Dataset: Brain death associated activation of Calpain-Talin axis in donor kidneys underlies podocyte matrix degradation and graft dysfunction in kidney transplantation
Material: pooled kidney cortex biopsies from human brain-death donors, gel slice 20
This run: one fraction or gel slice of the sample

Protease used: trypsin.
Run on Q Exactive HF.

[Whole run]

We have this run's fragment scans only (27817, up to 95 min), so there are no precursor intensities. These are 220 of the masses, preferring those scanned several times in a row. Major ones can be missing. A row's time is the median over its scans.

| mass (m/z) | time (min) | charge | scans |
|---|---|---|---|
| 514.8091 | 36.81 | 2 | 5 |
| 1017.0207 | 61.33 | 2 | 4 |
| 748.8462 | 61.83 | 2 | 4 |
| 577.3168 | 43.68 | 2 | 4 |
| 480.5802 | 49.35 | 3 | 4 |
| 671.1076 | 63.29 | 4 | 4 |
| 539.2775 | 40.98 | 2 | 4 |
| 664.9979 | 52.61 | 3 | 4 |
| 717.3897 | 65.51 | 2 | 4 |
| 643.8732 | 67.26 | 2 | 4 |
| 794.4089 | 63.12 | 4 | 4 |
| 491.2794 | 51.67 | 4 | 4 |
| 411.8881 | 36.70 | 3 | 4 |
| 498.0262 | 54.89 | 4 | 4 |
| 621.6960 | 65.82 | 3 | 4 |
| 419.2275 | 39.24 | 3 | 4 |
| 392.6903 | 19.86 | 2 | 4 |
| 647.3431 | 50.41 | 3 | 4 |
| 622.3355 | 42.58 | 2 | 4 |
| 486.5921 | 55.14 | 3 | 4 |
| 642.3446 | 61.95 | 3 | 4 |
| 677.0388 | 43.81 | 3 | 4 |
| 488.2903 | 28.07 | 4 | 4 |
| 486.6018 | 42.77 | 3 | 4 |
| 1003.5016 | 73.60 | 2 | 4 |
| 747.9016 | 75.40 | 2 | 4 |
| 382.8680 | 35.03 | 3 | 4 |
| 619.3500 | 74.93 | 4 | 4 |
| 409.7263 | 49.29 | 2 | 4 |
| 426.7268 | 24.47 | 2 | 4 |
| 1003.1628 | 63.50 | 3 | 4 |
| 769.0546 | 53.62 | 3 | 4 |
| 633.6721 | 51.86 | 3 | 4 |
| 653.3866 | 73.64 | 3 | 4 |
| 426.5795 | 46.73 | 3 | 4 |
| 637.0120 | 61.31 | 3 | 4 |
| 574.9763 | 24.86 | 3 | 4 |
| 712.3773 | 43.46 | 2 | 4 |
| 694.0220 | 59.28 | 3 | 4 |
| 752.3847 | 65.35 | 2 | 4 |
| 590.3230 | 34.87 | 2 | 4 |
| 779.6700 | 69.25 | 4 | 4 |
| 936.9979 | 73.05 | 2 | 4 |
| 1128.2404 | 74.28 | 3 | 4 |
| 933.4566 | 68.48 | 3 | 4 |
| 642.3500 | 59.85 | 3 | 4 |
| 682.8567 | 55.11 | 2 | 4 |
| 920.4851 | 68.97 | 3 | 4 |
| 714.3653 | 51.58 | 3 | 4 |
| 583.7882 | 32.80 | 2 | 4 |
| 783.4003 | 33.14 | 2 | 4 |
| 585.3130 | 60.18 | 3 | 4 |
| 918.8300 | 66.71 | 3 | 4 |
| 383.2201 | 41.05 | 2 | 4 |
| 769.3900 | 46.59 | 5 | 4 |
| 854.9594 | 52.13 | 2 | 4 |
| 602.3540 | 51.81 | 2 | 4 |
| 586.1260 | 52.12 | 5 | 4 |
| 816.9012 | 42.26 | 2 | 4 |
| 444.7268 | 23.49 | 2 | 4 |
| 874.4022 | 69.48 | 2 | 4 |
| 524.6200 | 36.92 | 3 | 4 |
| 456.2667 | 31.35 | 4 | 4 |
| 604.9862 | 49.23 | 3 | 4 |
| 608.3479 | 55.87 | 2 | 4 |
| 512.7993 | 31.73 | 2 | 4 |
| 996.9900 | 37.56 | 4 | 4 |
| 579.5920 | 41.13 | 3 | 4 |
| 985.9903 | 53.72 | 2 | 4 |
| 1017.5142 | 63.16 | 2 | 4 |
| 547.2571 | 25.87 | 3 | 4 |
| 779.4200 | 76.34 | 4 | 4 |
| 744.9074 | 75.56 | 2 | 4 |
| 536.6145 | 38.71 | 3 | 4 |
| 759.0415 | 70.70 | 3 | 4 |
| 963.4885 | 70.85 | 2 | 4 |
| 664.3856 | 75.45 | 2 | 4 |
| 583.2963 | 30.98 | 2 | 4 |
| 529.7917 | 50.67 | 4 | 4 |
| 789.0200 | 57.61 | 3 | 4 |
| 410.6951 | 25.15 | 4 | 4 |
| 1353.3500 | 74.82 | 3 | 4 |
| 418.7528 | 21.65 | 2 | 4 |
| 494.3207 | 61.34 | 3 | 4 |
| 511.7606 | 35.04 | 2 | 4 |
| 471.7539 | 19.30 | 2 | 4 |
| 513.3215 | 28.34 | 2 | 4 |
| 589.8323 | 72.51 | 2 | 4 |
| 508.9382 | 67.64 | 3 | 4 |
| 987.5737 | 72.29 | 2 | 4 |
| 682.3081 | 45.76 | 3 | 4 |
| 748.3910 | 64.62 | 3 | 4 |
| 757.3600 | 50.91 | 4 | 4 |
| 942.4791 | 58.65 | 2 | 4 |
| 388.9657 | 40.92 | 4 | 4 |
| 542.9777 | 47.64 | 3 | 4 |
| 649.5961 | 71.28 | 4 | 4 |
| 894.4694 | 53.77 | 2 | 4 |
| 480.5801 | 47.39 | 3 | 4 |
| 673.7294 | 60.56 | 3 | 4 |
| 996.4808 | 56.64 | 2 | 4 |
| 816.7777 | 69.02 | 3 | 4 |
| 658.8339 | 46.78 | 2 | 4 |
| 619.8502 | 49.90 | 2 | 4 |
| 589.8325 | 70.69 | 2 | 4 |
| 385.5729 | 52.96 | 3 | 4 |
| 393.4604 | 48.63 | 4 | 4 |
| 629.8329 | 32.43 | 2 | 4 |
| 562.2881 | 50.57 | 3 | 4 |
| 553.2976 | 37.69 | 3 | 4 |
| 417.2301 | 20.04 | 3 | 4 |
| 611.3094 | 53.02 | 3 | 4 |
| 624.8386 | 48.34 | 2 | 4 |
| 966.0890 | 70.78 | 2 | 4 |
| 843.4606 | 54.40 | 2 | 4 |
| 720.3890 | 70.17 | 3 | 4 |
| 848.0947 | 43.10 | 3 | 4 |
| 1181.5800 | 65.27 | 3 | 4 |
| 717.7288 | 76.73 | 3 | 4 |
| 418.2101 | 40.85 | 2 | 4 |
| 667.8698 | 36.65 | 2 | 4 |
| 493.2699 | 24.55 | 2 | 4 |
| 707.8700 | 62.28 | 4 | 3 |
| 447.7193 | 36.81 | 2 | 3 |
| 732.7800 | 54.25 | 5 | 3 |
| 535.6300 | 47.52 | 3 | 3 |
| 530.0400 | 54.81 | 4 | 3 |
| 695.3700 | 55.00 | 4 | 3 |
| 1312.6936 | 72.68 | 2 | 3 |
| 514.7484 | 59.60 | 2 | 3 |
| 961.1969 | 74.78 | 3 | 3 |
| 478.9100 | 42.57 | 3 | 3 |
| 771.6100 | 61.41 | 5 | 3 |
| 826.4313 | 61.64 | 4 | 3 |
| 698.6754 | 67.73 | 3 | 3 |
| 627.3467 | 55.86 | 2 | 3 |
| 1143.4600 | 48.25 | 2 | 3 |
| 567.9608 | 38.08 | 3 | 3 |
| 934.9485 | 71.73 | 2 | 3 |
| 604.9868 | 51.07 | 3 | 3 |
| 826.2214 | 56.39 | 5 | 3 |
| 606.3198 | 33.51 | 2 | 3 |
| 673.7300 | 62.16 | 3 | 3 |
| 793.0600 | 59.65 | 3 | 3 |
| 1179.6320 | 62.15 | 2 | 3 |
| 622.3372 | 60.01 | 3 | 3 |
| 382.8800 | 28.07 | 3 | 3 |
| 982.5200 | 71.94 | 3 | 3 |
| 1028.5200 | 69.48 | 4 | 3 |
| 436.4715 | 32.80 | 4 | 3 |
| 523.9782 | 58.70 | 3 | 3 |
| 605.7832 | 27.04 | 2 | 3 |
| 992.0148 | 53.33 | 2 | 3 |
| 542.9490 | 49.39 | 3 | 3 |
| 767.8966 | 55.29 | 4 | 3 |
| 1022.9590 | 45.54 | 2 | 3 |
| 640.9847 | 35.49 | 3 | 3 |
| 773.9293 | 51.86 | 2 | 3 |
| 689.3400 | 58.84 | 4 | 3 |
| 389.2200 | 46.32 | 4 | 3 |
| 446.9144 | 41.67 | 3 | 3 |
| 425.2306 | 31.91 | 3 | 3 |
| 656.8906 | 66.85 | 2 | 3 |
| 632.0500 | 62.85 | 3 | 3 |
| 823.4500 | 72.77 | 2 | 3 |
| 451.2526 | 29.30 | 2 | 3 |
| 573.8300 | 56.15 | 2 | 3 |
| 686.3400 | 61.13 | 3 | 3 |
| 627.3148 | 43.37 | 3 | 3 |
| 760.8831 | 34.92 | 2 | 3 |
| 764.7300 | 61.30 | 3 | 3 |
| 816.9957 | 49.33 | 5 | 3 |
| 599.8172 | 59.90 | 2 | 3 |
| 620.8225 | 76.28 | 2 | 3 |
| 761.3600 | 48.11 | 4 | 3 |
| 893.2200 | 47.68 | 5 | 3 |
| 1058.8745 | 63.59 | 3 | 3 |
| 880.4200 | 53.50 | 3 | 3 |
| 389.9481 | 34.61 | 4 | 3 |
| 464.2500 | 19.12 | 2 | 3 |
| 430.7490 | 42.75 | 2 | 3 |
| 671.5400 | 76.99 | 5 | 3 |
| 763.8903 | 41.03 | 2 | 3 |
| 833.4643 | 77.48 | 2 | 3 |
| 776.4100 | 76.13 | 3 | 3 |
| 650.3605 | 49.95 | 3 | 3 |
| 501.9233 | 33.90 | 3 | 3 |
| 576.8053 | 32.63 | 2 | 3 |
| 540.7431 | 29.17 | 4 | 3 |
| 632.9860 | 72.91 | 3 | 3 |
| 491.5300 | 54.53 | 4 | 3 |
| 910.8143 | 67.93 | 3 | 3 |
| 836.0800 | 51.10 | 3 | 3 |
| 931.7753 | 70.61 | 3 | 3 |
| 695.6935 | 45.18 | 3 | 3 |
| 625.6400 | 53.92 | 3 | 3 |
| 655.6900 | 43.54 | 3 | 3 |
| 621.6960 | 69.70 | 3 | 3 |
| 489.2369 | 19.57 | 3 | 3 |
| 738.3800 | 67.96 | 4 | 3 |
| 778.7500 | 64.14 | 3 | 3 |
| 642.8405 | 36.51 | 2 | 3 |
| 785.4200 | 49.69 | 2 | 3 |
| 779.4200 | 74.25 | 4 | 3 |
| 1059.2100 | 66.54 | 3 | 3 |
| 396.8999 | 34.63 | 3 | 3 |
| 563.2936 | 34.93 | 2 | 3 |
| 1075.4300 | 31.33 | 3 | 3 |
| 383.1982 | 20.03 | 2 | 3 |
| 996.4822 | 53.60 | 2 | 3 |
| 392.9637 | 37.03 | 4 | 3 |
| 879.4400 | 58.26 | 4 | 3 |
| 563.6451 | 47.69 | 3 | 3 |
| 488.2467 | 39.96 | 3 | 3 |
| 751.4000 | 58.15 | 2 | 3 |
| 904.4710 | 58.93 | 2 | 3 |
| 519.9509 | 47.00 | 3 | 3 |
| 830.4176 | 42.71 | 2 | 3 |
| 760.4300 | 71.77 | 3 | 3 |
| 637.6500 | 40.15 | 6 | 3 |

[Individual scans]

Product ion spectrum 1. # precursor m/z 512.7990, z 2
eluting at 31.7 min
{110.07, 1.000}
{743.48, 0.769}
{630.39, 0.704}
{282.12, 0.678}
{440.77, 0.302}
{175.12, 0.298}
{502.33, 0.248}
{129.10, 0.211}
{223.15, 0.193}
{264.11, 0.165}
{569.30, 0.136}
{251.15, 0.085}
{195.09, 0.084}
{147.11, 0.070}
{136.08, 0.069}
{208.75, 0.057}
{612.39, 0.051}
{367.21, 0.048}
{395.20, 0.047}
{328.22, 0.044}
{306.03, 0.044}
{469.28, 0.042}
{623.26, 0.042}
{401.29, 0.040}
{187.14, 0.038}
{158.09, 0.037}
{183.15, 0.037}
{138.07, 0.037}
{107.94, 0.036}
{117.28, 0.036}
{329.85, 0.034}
Labelled peaks:
mz,ion
175.12,y1
401.29,y3
502.33,y4
630.39,y5
743.48,y6
440.77,y7++
469.28,y8++
282.12,b3
395.20,b4
158.09,y1-NH3
612.39,y5-H2O
264.11,b3-H2O
195.09,internal GH
223.15,internal HI-CO
251.15,internal HI
328.22,internal TLL
110.07,imm(H)
Best match: SGHIQTLLR
Confidence: very high
Other possibilities: none close
Protein: Transmembrane emp24 domain-containing protein 5 (TMED5, Q9Y3A6)

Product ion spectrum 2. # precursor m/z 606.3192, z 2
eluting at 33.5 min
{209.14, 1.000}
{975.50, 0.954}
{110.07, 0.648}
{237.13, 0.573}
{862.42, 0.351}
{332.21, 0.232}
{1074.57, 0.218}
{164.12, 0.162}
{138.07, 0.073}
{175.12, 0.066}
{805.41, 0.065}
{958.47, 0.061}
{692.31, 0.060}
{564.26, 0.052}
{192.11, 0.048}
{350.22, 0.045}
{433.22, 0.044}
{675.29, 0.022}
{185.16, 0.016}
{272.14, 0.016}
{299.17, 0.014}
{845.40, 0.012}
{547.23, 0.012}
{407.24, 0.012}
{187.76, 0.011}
Labelled peaks:
mz,ion
175.12,y1
433.22,y4
564.26,y5
692.31,y6
805.41,y7
862.42,y8
975.50,y9
1074.57,y10
237.13,b2
350.22,b3
407.24,b4
272.14,y2-NH3
547.23,y5-NH3
675.29,y6-NH3
845.40,y8-NH3
958.47,y9-NH3
332.21,b3-H2O
209.14,a2
299.17,internal GLQ
110.07,imm(H)
Best match: HVIGLQMGSNR
Confidence: very high
Other possibilities: none close
Protein: Transgelin (TAGLN, Q01995)

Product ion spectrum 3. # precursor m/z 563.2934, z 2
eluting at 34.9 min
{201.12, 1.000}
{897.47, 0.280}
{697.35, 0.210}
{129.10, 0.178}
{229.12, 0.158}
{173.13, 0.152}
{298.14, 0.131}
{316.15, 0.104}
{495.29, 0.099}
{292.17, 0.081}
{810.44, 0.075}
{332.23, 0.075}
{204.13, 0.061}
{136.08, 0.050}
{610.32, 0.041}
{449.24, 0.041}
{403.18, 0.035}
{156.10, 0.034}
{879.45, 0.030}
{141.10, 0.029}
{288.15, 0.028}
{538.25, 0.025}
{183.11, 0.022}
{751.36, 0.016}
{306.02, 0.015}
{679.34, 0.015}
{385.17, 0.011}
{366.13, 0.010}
Labelled peaks:
mz,ion
204.13,y2
332.23,y3
495.29,y4
610.32,y5
697.35,y6
810.44,y7
897.47,y8
449.24,y8++
229.12,b2
316.15,b3
129.10,y1-H2O
679.34,y6-H2O
879.45,y8-H2O
298.14,b3-H2O
201.12,a2
288.15,a3
292.17,internal YK
366.13,internal SDY
403.18,internal SLSD
136.08,imm(Y)
Best match: DISLSDYKGK
Confidence: very high
Other possibilities: none close
Protein: Peroxiredoxin-1 (PRDX1, Q06830)

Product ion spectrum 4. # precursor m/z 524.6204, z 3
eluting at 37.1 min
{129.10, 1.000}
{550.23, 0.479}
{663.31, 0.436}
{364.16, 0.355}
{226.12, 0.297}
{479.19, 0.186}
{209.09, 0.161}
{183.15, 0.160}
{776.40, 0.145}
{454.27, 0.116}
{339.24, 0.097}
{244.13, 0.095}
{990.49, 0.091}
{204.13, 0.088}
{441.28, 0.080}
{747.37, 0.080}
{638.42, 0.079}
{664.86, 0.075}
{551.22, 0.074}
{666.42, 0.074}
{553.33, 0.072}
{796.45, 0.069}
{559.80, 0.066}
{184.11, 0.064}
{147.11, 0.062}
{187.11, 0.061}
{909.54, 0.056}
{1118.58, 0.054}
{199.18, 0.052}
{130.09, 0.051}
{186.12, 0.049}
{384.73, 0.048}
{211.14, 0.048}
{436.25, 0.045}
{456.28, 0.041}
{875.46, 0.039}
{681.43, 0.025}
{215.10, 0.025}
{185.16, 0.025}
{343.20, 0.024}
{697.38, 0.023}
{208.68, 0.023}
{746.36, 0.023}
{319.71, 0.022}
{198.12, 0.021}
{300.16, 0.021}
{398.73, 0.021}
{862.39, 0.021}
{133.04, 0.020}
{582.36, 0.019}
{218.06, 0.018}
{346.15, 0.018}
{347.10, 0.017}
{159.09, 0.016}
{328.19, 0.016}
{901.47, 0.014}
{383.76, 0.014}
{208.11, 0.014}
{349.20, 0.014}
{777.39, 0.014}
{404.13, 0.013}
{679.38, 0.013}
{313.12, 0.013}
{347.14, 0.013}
Labelled peaks:
mz,ion
147.11,y1
204.13,y2
364.16,y3
479.19,y4
550.23,y5
663.31,y6
776.40,y7
875.46,y8
990.49,y9
1118.58,y10
559.80,y10++
664.86,y12++
244.13,b2
454.27,b4
582.36,b5
697.38,b6
349.20,b6++
796.45,b7
398.73,b7++
909.54,b8
129.10,y1-H2O
130.09,y1-NH3
186.12,y2-H2O
187.11,y2-NH3
346.15,y3-H2O
347.14,y3-NH3
226.12,b2-H2O
436.25,b4-H2O
679.38,b6-H2O
183.15,internal PL-CO
211.14,internal PL
215.10,internal DV
218.06,internal C(cam)G
300.16,internal IAD
328.19,internal DVI
339.24,internal KPL
343.20,internal KDV
347.10,internal ADC(cam)
404.13,internal ADC(cam)G
456.28,internal LKDV
553.33,internal PLKDV
666.42,internal PLKDVI
133.04,imm(C(cam))
Best match: DKPLKDVIIADC(cam)GK
Confidence: very high
Other possibilities: none close
Protein: Peptidyl-prolyl cis-trans isomerase B (PPIB, P23284)

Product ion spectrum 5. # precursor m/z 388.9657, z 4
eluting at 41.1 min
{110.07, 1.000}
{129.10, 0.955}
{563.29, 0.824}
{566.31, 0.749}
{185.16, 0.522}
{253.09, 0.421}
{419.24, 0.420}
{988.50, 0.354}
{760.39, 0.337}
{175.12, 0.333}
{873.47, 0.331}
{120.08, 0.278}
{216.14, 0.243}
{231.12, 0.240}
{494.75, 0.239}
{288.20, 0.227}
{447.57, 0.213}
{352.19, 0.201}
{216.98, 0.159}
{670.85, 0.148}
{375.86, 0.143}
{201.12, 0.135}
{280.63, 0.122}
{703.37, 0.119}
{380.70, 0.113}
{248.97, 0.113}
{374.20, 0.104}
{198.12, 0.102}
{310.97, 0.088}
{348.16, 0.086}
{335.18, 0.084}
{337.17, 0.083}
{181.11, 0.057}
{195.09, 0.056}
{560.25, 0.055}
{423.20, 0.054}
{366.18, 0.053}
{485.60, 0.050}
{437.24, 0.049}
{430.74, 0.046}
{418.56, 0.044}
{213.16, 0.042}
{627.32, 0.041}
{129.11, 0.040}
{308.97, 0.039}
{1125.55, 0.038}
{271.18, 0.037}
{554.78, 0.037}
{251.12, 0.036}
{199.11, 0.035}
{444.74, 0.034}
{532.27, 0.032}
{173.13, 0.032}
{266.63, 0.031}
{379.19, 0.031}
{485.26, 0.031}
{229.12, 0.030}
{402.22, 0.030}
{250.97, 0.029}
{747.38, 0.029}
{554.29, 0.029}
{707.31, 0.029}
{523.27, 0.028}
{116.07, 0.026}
Labelled peaks:
mz,ion
175.12,y1
288.20,y2
419.24,y3
566.31,y4
703.37,y5
352.19,y5++
760.39,y6
380.70,y6++
873.47,y7
437.24,y7++
988.50,y8
494.75,y8++
1125.55,y9
563.29,y9++
375.86,y9+++
627.32,y10++
418.56,y10+++
670.85,y11++
447.57,y11+++
485.26,y12+++
213.16,b2
271.18,y2-NH3
402.22,y3-NH3
554.29,y9-H2O++
554.78,y9-NH3++
185.16,a2
173.13,internal IS-CO
195.09,internal GH
198.12,internal SK-H2O
201.12,internal IS
216.14,internal SK
229.12,internal DL
253.09,internal HD
366.18,internal HDL
423.20,internal HDLG
110.07,imm(H)
120.08,imm(F)
129.11,imm(R)
485.60,y12+++ isotope
Best match: VISKHDLGHFMLR
Confidence: very high
Other possibilities: none close
Protein: Flavin reductase (NADPH) (BLVRB, P30043)

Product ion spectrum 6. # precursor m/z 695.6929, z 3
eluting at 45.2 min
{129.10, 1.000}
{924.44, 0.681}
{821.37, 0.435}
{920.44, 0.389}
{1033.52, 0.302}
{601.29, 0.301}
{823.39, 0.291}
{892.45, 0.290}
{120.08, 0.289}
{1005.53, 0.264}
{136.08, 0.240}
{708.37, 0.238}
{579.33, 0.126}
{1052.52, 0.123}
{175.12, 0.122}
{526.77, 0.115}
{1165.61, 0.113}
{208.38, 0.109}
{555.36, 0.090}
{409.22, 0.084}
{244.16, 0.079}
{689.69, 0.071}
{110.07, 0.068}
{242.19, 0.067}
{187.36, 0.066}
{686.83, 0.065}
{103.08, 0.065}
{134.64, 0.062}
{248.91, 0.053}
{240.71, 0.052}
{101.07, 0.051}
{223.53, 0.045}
Labelled peaks:
mz,ion
175.12,y1
409.22,y3
579.33,y5
708.37,y6
823.39,y7
924.44,y8
1052.52,y9
526.77,y9++
1165.61,y10
601.29,b5
821.37,b7
920.44,b8
1033.52,b9
892.45,a8
1005.53,a9
689.69,p-H2O+++
242.19,internal LK
136.08,imm(Y)
Best match: RLSEDYGVLKTDEGIAYR
Confidence: very high
Other possibilities: none close
Protein: Peroxiredoxin-2 (PRDX2, P32119)

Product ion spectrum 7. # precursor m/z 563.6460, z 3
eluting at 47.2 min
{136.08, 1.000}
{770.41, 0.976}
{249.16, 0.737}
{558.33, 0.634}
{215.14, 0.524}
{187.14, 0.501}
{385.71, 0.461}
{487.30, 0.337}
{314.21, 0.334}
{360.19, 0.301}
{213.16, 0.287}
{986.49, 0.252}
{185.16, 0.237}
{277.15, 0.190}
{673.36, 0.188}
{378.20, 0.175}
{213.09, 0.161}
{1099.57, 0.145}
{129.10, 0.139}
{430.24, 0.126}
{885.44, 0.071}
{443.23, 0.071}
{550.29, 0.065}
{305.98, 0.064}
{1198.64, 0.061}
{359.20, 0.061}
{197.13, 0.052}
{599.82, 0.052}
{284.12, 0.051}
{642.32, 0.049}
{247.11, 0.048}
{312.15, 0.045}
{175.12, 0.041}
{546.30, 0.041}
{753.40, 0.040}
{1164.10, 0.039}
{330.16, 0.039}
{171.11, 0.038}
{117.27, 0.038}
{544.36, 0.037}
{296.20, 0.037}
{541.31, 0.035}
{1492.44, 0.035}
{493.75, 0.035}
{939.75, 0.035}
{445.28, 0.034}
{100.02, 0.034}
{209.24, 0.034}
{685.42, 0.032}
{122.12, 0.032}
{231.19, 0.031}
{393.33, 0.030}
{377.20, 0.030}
Labelled peaks:
mz,ion
487.30,y4
558.33,y5
673.36,y6
770.41,y7
385.71,y7++
885.44,y8
443.23,y8++
986.49,y9
493.75,y9++
1099.57,y10
550.29,y10++
1198.64,y11
599.82,y11++
277.15,b2
378.20,b3
129.10,y1-H2O
541.31,y5-NH3
753.40,y7-NH3
377.20,y7-NH3++
360.19,b3-H2O
685.42,b6-H2O
249.16,a2
185.16,internal LV-CO
187.14,internal TL-CO
197.13,internal TL-H2O
213.09,internal DP
213.16,internal LV
215.14,internal TL
284.12,internal PDA
296.20,internal TLV-H2O
314.21,internal TLV
136.08,imm(Y)
Best match: LYTLVLTDPDAPSRK
Confidence: very high
Other possibilities: none close
Protein: Phosphatidylethanolamine-binding protein 1 (PEBP1, P30086)

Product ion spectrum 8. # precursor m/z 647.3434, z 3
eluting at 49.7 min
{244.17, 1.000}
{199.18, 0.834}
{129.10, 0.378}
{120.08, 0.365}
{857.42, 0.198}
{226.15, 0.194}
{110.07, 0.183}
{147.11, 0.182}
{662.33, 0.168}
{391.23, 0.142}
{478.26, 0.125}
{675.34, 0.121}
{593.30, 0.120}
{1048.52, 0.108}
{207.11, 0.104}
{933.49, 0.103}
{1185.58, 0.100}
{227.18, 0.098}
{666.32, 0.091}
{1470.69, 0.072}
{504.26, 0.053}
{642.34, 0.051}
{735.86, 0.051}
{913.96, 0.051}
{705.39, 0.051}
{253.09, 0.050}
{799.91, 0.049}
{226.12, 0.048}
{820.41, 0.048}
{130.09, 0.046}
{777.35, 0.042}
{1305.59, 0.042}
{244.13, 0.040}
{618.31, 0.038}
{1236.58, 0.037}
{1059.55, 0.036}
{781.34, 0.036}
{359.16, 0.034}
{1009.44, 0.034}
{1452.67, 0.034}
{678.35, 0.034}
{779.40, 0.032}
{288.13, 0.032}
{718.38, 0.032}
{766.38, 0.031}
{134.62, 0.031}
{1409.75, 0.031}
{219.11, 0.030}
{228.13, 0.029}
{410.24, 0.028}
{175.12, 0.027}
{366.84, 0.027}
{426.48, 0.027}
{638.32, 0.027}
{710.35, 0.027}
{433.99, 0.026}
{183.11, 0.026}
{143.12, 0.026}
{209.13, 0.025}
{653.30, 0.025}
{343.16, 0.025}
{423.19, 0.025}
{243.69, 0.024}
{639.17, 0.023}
Labelled peaks:
mz,ion
147.11,y1
244.17,y2
391.23,y3
478.26,y4
705.39,y6
820.41,y7
933.49,y8
1048.52,y9
1185.58,y10
593.30,y10++
678.35,y12++
735.86,y13++
799.91,y14++
857.42,y15++
913.96,y16++
227.18,b2
642.34,b6
504.26,b9++
618.31,b11++
675.34,b12++
129.10,y1-H2O
130.09,y1-NH3
226.15,y2-H2O
199.18,a2
228.13,internal NI
253.09,internal HD
343.16,internal LDN
359.16,internal DKN(deam)
110.07,imm(H)
120.08,imm(F)
Best match: IIDKN(deam)GIHDLDNISFPK
Confidence: very high
Other possibilities: none close
Protein: Proteasome subunit beta type-2 (PSMB2, P49721)

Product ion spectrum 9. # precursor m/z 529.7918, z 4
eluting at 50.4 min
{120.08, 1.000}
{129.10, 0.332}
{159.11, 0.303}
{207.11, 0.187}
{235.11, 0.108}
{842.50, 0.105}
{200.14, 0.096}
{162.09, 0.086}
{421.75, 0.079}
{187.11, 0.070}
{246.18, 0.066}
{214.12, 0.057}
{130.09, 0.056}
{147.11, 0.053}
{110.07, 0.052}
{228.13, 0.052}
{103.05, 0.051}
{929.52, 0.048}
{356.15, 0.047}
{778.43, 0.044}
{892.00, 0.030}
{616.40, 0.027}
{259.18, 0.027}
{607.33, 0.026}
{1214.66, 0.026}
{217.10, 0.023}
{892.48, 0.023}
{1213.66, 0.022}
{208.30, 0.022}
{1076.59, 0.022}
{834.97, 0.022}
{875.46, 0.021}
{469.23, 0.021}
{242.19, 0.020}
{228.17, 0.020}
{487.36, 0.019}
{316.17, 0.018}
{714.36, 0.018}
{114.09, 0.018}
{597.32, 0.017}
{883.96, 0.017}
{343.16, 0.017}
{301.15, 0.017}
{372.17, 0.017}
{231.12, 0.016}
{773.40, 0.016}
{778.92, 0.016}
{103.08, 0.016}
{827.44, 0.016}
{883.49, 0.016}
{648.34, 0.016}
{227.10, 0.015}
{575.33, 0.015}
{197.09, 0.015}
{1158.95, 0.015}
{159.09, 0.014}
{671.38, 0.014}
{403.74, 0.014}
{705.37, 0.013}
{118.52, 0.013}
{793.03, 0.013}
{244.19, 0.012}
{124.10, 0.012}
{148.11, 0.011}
Labelled peaks:
mz,ion
147.11,y1
246.18,y2
487.36,y4
244.19,y4++
616.40,y5
842.50,y7
421.75,y7++
929.52,y8
1076.59,y9
1213.66,y10
607.33,y10++
671.38,y11++
778.43,y13++
834.97,y14++
892.00,y15++
235.11,b2
129.10,y1-H2O
130.09,y1-NH3
228.17,y2-H2O
883.49,y15-NH3++
217.10,b2-H2O
316.17,b3-H2O
207.11,a2
159.11,internal SV-CO
187.11,internal SV
200.14,internal NL-CO
214.12,internal VN
227.10,internal PE
228.13,internal NL
242.19,internal LK
301.15,internal SVN
343.16,internal NLD
356.15,internal PEE
469.23,internal PEEL
110.07,imm(H)
120.08,imm(F)
1214.66,y10 isotope
Best match: FSVNLDVKHFSPEELKVK
Confidence: very high
Other possibilities: none close
Protein: Alpha-crystallin B chain (CRYAB, P02511)

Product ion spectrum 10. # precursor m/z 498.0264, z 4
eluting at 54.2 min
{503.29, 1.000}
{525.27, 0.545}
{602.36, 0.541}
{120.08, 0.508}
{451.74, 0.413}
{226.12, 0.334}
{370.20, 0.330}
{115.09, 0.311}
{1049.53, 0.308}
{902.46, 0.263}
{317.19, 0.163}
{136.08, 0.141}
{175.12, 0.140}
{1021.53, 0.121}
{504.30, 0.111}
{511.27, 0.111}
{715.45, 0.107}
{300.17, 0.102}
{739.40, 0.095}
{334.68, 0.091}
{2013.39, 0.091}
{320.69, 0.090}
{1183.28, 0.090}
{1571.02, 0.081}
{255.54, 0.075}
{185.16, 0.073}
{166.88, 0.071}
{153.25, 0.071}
Labelled peaks:
mz,ion
175.12,y1
317.19,y3
503.29,y5
602.36,y6
715.45,y7
334.68,b5++
739.40,b6
370.20,b6++
902.46,b7
451.74,b7++
1049.53,b8
525.27,b8++
300.17,y3-NH3
226.12,internal PQ
120.08,imm(F)
136.08,imm(Y)
Best match: FRHNIAYFPQIVSVAAR
Confidence: very high
Other possibilities: none close
Protein: Isochorismatase domain-containing protein 2 (ISOC2, Q96AB3)

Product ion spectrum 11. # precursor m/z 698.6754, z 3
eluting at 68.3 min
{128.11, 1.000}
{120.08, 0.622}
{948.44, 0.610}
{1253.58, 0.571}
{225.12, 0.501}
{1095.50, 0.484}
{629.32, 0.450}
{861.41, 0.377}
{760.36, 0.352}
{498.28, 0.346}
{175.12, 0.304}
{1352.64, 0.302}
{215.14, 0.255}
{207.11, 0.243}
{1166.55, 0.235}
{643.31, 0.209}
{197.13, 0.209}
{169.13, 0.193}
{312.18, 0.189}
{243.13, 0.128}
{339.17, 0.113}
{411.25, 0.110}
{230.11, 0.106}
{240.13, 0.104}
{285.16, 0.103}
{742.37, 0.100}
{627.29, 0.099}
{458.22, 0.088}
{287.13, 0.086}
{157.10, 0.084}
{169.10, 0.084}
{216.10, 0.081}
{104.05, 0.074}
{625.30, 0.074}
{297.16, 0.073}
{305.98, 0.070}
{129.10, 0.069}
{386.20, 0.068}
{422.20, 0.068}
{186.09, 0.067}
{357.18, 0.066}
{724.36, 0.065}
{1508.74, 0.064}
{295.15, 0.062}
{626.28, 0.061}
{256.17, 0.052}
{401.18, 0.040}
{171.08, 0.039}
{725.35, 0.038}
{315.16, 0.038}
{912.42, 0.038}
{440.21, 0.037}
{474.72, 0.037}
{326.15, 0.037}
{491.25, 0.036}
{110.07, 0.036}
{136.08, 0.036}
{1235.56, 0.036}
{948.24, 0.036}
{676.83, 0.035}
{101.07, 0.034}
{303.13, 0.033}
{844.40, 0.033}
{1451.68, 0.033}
Labelled peaks:
mz,ion
175.12,y1
312.18,y2
411.25,y3
498.28,y4
629.32,y5
315.16,y5++
760.36,y6
861.41,y7
948.44,y8
474.72,y8++
1095.50,y9
1166.55,y10
1253.58,y11
627.29,y11++
1352.64,y12
676.83,y12++
1508.74,y14
243.13,b2
357.18,b3
458.22,b4
643.31,b6
742.37,b7
295.15,y2-NH3
422.20,y7-H2O++
1235.56,y11-H2O
225.12,b2-H2O
339.17,b3-H2O
440.21,b4-H2O
625.30,b6-H2O
626.28,b6-NH3
724.36,b7-H2O
128.11,a1
215.14,a2
129.10,internal GV-CO
157.10,internal GV
186.09,internal QG
216.10,internal NT
230.11,internal TQ
256.17,internal GVV
285.16,internal QGV
287.13,internal TQG
303.13,internal SNT
386.20,internal TQGV
401.18,internal NTQG
101.07,imm(Q)
104.05,imm(M)
110.07,imm(H)
120.08,imm(F)
Best match: (ac)-LSNTQGVVSAFSTMMSVHR
Confidence: high
Other possibilities: none close
Protein: ATP synthase peripheral stalk subunit OSCP, mitochondrial (ATP5PO, P48047)

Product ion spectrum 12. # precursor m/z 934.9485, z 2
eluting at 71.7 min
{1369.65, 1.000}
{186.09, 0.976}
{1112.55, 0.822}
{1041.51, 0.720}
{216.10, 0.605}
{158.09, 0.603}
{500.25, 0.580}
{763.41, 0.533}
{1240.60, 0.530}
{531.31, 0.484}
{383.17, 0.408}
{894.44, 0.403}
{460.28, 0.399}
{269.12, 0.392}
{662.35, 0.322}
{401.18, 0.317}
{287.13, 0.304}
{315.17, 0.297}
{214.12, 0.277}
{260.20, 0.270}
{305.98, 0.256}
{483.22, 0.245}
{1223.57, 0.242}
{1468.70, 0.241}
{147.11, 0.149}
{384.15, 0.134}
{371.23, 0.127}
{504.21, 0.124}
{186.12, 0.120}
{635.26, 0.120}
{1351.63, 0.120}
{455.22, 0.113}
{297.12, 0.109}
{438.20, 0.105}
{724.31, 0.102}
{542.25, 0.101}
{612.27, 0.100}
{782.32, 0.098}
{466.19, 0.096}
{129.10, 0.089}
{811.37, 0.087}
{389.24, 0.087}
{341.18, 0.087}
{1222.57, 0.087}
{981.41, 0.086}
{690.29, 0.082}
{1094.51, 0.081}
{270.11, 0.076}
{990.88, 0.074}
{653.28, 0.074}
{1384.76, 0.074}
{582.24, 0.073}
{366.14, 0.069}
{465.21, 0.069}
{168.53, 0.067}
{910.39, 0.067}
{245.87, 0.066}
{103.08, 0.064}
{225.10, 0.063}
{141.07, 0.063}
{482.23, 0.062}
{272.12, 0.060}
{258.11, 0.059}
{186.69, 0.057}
Labelled peaks:
mz,ion
147.11,y1
260.20,y2
389.24,y3
460.28,y4
531.31,y5
662.35,y6
763.41,y7
894.44,y8
1041.51,y9
1112.55,y10
1240.60,y11
1369.65,y12
1468.70,y13
186.09,b2
287.13,b3
401.18,b4
500.25,b5
129.10,y1-H2O
371.23,y3-H2O
1223.57,y11-NH3
1351.63,y12-H2O
269.12,b3-H2O
270.11,b3-NH3
383.17,b4-H2O
384.15,b4-NH3
482.23,b5-H2O
483.22,b5-NH3
612.27,b6-NH3
811.37,b8-NH3
158.09,a2
186.12,internal NV-CO
214.12,internal NV
216.10,internal TN
258.11,internal EQ
272.12,internal AAE
315.17,internal TNV
Best match: NATNVEQAFMTMAAEIK
Confidence: very high
Other possibilities: none close
Protein: Ras-related protein Rab-1B (RAB1B, Q9H0U4) (or a close relative)

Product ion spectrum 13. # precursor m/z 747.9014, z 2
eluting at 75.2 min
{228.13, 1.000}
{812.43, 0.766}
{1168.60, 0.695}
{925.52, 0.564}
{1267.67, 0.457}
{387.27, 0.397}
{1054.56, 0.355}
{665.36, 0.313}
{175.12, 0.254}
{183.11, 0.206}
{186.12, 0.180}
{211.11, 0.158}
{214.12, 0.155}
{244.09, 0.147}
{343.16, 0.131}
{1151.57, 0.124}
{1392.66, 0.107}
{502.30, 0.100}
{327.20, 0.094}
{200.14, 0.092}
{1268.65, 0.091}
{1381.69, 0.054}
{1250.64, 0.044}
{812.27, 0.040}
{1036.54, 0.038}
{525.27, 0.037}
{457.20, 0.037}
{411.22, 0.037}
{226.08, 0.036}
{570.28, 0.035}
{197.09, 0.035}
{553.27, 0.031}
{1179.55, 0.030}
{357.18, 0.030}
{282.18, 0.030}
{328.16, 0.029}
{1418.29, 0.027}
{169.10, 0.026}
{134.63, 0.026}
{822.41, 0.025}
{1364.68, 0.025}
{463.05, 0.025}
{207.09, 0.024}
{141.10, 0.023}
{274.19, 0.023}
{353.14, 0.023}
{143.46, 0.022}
Labelled peaks:
mz,ion
175.12,y1
274.19,y2
387.27,y3
502.30,y4
665.36,y5
812.43,y6
925.52,y7
1054.56,y8
1168.60,y9
1267.67,y10
228.13,b2
327.20,b3
570.28,b5
1036.54,y8-H2O
1151.57,y9-NH3
1250.64,y10-NH3
1364.68,y11-NH3
211.11,b2-NH3
553.27,b5-NH3
200.14,a2
186.12,internal NV-CO
214.12,internal NV
226.08,internal NE-H2O
244.09,internal NE
328.16,internal NVN
343.16,internal VNE
357.18,internal NEI
457.20,internal NVNE
Best match: INVNEIFYDLVR
Confidence: very high
Other possibilities: none close
Protein: Ras-related protein Rap-1b (RAP1B, P61224) (or a close relative)

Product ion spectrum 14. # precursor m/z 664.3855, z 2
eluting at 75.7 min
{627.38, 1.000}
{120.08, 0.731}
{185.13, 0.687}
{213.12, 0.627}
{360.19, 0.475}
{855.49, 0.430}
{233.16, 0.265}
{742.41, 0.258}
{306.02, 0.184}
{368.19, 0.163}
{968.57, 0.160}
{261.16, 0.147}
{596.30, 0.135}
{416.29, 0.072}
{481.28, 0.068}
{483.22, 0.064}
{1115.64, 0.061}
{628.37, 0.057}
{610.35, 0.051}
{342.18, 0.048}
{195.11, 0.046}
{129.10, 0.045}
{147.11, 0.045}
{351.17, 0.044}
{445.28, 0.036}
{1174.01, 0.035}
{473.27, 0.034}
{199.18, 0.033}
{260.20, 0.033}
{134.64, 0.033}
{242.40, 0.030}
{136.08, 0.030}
Labelled peaks:
mz,ion
147.11,y1
260.20,y2
416.29,y4
627.38,y6
742.41,y7
855.49,y8
968.57,y9
1115.64,y10
213.12,b2
360.19,b3
129.10,y1-H2O
610.35,y6-NH3
195.11,b2-H2O
342.18,b3-H2O
185.13,a2
233.16,internal LF-CO
261.16,internal LF
368.19,internal PNGV
481.28,internal PNGVI
120.08,imm(F)
Best match: (ac)-GLFIIDPNGVIK
Confidence: moderate
Other possibilities: none close
Protein: Thioredoxin-dependent peroxide reductase, mitochondrial (PRDX3, P30048), if the peptide is right

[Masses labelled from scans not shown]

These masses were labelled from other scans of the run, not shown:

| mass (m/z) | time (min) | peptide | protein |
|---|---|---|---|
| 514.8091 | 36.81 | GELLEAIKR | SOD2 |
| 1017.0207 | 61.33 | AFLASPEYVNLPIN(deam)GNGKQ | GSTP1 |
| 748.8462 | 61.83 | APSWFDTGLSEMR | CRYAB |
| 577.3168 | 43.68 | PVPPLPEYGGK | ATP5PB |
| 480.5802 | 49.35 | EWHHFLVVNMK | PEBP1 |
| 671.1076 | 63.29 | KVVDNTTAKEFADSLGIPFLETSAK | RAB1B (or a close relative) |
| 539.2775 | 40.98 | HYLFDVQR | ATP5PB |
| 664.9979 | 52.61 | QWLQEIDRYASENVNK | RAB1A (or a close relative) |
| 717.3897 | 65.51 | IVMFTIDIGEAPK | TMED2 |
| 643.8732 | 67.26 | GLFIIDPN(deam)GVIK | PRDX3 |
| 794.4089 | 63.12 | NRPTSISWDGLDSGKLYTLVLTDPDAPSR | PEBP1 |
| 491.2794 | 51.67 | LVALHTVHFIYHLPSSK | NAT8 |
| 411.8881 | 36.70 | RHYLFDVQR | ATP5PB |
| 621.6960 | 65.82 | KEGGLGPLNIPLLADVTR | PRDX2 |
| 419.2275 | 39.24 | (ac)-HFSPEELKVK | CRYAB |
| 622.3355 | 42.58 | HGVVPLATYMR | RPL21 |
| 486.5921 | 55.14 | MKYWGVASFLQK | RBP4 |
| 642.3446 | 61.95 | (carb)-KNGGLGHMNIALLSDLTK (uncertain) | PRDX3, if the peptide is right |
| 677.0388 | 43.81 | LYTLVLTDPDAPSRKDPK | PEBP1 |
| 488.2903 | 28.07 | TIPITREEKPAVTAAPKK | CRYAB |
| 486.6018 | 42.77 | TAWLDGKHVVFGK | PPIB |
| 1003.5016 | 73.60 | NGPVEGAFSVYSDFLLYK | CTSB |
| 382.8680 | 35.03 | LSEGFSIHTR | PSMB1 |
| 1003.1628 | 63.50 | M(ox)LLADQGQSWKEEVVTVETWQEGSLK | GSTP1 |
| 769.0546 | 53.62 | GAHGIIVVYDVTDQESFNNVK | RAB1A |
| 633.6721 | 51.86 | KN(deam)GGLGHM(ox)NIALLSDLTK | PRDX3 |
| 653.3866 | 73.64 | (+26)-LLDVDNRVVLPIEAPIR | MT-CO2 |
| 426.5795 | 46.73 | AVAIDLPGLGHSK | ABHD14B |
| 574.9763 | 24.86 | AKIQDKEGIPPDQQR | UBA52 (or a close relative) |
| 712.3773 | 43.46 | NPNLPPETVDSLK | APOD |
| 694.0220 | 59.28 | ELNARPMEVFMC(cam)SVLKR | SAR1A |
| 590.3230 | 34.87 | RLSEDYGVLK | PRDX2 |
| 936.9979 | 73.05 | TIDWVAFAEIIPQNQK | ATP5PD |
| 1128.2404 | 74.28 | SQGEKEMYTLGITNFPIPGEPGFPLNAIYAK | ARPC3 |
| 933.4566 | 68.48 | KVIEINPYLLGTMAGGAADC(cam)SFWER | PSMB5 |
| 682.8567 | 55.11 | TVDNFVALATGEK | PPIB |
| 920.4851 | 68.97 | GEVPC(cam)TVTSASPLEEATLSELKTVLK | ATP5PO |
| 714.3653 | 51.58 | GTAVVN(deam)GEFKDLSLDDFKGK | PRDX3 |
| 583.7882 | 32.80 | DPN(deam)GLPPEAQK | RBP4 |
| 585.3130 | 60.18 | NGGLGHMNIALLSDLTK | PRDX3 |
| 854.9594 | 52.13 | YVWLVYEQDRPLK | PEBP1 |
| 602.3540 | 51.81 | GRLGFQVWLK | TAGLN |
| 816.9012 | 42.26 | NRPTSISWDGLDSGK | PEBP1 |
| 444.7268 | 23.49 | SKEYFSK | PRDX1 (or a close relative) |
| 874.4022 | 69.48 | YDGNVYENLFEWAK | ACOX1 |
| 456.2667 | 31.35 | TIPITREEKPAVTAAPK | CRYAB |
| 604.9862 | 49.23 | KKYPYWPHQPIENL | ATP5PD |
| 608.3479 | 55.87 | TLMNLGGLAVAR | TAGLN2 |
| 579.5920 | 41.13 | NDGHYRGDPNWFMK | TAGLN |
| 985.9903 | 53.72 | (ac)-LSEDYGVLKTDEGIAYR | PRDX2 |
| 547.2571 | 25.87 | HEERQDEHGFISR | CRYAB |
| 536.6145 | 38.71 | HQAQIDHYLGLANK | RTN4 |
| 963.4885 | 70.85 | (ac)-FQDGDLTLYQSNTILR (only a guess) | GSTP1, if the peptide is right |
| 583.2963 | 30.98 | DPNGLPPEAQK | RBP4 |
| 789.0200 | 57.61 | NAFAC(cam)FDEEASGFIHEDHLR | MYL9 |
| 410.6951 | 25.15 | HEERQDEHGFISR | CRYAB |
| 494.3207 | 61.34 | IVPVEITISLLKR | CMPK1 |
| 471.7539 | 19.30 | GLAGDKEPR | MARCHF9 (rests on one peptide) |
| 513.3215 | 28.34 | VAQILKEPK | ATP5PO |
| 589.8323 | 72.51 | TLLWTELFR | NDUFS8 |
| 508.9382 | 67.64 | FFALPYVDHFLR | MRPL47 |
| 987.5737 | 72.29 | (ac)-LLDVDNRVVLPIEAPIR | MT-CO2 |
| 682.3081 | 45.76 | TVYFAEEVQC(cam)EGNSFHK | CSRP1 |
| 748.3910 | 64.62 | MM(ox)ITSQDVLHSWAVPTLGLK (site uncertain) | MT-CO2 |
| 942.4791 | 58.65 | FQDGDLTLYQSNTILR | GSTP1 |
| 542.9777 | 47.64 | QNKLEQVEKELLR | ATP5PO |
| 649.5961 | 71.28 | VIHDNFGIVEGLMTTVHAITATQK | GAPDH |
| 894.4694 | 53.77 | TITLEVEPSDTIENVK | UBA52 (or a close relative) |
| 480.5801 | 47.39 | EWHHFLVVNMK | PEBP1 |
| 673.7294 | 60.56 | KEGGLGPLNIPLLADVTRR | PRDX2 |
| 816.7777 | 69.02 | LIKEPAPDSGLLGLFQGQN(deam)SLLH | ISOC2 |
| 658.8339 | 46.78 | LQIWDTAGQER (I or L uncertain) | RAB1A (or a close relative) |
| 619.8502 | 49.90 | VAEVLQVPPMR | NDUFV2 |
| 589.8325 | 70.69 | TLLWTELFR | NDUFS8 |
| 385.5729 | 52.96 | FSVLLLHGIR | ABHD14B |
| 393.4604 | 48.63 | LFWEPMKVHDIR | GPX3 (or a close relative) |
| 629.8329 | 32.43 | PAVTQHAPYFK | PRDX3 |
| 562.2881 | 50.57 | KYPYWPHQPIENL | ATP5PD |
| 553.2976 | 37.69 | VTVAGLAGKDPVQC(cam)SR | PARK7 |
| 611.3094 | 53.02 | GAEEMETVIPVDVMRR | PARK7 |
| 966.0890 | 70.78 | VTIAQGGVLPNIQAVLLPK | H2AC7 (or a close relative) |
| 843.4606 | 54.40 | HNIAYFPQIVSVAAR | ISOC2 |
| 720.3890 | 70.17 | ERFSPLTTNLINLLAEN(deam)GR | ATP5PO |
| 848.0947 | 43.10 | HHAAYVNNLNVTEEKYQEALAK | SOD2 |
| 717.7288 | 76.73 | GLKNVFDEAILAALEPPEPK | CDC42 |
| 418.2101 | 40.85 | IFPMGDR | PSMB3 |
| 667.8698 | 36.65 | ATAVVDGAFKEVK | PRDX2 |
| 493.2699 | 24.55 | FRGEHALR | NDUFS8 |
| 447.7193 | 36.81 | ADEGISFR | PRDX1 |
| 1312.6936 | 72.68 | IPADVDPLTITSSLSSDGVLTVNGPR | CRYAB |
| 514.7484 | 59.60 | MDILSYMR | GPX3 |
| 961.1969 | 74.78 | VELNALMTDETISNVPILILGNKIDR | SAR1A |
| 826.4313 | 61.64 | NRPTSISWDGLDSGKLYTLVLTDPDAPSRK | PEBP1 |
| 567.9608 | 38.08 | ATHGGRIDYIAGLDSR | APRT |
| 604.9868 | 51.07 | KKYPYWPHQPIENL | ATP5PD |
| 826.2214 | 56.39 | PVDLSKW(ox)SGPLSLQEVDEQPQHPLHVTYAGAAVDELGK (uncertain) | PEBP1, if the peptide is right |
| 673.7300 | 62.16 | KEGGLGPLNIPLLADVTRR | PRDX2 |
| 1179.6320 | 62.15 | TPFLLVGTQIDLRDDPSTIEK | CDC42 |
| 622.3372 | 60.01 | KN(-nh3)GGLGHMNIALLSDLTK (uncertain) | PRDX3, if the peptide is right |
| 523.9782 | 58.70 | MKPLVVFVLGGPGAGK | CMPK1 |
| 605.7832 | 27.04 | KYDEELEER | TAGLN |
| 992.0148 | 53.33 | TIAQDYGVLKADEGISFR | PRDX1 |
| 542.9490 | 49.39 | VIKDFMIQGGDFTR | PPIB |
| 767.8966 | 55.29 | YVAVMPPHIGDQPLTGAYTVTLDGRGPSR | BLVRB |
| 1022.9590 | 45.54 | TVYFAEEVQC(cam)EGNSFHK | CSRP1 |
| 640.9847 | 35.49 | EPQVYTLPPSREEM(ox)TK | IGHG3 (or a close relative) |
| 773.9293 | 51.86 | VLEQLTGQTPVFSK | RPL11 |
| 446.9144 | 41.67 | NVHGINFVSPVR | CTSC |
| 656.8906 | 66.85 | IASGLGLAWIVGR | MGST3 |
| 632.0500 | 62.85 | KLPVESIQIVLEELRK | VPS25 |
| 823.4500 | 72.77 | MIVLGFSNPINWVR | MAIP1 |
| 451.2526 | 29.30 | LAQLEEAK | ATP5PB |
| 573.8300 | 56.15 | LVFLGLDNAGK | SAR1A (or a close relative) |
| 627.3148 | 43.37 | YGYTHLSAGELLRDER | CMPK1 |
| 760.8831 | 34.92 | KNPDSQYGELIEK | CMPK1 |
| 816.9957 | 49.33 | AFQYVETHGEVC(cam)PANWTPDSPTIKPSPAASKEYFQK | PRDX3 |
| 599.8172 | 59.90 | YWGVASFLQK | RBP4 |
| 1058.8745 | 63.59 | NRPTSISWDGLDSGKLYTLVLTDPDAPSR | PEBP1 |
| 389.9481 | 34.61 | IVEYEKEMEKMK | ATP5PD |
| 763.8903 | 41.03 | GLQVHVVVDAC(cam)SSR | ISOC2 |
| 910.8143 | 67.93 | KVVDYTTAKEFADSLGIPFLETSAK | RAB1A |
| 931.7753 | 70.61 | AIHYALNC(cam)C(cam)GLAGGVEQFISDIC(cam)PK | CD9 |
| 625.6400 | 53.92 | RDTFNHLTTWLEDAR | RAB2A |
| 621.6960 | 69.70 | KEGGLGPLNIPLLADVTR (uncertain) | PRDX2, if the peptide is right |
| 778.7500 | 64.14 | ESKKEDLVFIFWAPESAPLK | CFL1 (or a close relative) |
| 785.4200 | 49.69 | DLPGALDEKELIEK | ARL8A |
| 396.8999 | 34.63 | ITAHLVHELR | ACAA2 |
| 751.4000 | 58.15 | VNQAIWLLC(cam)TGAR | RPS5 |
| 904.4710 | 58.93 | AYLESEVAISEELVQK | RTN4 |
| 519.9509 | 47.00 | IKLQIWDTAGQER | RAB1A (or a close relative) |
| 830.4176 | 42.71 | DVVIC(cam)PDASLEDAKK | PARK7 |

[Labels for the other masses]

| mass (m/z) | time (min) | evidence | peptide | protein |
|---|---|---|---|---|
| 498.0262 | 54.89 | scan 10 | FRHNIAYFPQIVSVAAR | ISOC2 |
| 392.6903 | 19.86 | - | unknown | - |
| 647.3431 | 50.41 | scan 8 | IIDKN(deam)GIHDLDNISFPK | PSMB2 |
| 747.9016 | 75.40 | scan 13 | INVNEIFYDLVR | RAP1B (or a close relative) |
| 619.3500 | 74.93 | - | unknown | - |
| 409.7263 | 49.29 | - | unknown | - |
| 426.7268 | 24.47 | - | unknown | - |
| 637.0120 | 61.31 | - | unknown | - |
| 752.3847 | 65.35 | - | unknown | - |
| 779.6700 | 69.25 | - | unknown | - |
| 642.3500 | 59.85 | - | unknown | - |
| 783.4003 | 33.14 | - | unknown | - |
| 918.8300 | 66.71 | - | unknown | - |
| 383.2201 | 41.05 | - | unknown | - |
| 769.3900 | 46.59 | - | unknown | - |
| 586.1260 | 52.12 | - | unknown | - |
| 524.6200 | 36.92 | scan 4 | DKPLKDVIIADC(cam)GK | PPIB |
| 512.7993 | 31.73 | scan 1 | SGHIQTLLR | TMED5 |
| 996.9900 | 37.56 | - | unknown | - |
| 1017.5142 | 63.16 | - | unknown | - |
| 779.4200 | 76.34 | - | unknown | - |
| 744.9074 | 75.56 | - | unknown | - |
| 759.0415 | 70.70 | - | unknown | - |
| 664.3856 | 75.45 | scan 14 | (ac)-GLFIIDPNGVIK (uncertain) | PRDX3, if the peptide is right |
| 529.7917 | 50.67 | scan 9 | FSVNLDVKHFSPEELKVK | CRYAB |
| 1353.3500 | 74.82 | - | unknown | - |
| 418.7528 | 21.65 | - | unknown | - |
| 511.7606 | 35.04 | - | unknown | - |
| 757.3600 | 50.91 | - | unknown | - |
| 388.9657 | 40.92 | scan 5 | VISKHDLGHFMLR | BLVRB |
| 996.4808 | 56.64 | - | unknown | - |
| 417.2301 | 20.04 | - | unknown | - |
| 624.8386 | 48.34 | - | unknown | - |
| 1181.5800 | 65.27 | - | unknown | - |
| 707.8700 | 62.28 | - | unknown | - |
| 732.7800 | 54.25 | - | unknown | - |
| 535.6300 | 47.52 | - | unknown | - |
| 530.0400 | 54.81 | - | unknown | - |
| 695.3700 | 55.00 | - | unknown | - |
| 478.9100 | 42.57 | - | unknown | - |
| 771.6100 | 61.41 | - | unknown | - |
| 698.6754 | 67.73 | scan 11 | (ac)-LSNTQGVVSAFSTMMSVHR | ATP5PO |
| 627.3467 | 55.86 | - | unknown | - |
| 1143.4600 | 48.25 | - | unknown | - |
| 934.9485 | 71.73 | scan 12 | NATNVEQAFMTMAAEIK | RAB1B (or a close relative) |
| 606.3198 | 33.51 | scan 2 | HVIGLQMGSNR | TAGLN |
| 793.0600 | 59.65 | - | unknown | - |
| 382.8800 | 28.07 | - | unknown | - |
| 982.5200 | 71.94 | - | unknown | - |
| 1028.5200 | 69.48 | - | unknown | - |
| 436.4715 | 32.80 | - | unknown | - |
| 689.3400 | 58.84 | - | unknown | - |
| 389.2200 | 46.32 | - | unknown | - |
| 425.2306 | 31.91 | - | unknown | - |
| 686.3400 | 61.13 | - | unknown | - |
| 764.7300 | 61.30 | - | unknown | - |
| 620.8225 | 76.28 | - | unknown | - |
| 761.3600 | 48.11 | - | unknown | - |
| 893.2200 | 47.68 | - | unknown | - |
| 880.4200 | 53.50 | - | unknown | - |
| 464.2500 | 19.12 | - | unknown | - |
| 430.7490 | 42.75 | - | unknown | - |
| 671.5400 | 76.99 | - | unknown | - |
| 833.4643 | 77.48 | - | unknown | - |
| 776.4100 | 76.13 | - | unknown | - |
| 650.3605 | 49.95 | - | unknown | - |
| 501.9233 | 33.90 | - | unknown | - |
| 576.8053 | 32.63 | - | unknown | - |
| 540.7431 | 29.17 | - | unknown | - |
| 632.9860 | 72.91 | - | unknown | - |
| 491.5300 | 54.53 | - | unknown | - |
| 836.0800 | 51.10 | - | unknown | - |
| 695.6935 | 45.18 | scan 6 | RLSEDYGVLKTDEGIAYR | PRDX2 |
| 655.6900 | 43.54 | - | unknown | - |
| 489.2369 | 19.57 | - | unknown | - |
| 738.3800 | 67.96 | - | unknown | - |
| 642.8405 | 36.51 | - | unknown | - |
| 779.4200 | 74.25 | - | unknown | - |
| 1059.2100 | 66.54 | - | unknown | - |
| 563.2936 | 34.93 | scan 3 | DISLSDYKGK | PRDX1 |
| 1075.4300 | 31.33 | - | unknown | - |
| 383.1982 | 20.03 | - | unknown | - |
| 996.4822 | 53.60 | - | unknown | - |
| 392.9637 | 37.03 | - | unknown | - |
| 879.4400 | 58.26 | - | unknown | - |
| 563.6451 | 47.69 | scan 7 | LYTLVLTDPDAPSRK | PEBP1 |
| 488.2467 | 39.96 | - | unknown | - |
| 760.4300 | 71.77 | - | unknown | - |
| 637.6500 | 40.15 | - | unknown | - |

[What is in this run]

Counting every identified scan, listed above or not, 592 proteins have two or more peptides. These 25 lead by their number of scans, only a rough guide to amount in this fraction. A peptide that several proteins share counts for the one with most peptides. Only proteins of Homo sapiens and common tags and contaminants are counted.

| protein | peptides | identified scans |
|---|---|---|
| Alpha-crystallin B chain (CRYAB, P02511) | 29 | 251 |
| Phosphatidylethanolamine-binding protein 1 (PEBP1, P30086) | 25 | 172 |
| Peroxiredoxin-1 (PRDX1, Q06830) | 27 | 163 |
| Thioredoxin-dependent peroxide reductase, mitochondrial (PRDX3, P30048) | 21 | 148 |
| Superoxide dismutase [Mn], mitochondrial (SOD2, P04179) | 15 | 123 |
| Peroxiredoxin-2 (PRDX2, P32119) | 20 | 98 |
| Transgelin (TAGLN, Q01995) | 30 | 88 |
| Ras-related protein Rab-1A (RAB1A, P62820) | 26 | 85 |
| ATP synthase peripheral stalk subunit OSCP, mitochondrial (ATP5PO, P48047) | 21 | 84 |
| Glutathione S-transferase P (GSTP1, P09211) | 17 | 82 |
| ATP synthase peripheral stalk subunit d, mitochondrial (ATP5PD, O75947) | 24 | 81 |
| Retinol-binding protein 4 (RBP4, P02753) | 19 | 76 |
| Parkinson disease protein 7 (PARK7, Q99497) | 23 | 71 |
| Cytochrome c oxidase subunit 2 (MT-CO2, P00403) | 6 | 66 |
| ATP synthase peripheral stalk subunit b, mitochondrial (ATP5PB, P24539) | 26 | 65 |
| Transgelin-2 (TAGLN2, P37802) | 23 | 60 |
| Peptidyl-prolyl cis-trans isomerase B (PPIB, P23284) | 21 | 49 |
| Ras-related protein Rap-1b (RAP1B, P61224) | 17 | 44 |
| NADH dehydrogenase [ubiquinone] iron-sulfur protein 8, mitochondrial (NDUFS8, O00217) | 14 | 42 |
| Ubiquitin-ribosomal protein eL40 fusion protein (UBA52, P62987) (or a close relative) | 10 | 40 |
| Isochorismatase domain-containing protein 2 (ISOC2, Q96AB3) | 12 | 39 |
| Glutathione peroxidase 3 (GPX3, P22352) | 11 | 38 |
| Small ribosomal subunit protein eS7 (RPS7, P62081) | 21 | 34 |
| Cell division control protein 42 homolog (CDC42, P60953) | 10 | 34 |
| Cysteine and glycine-rich protein 1 (CSRP1, P21291) | 15 | 33 |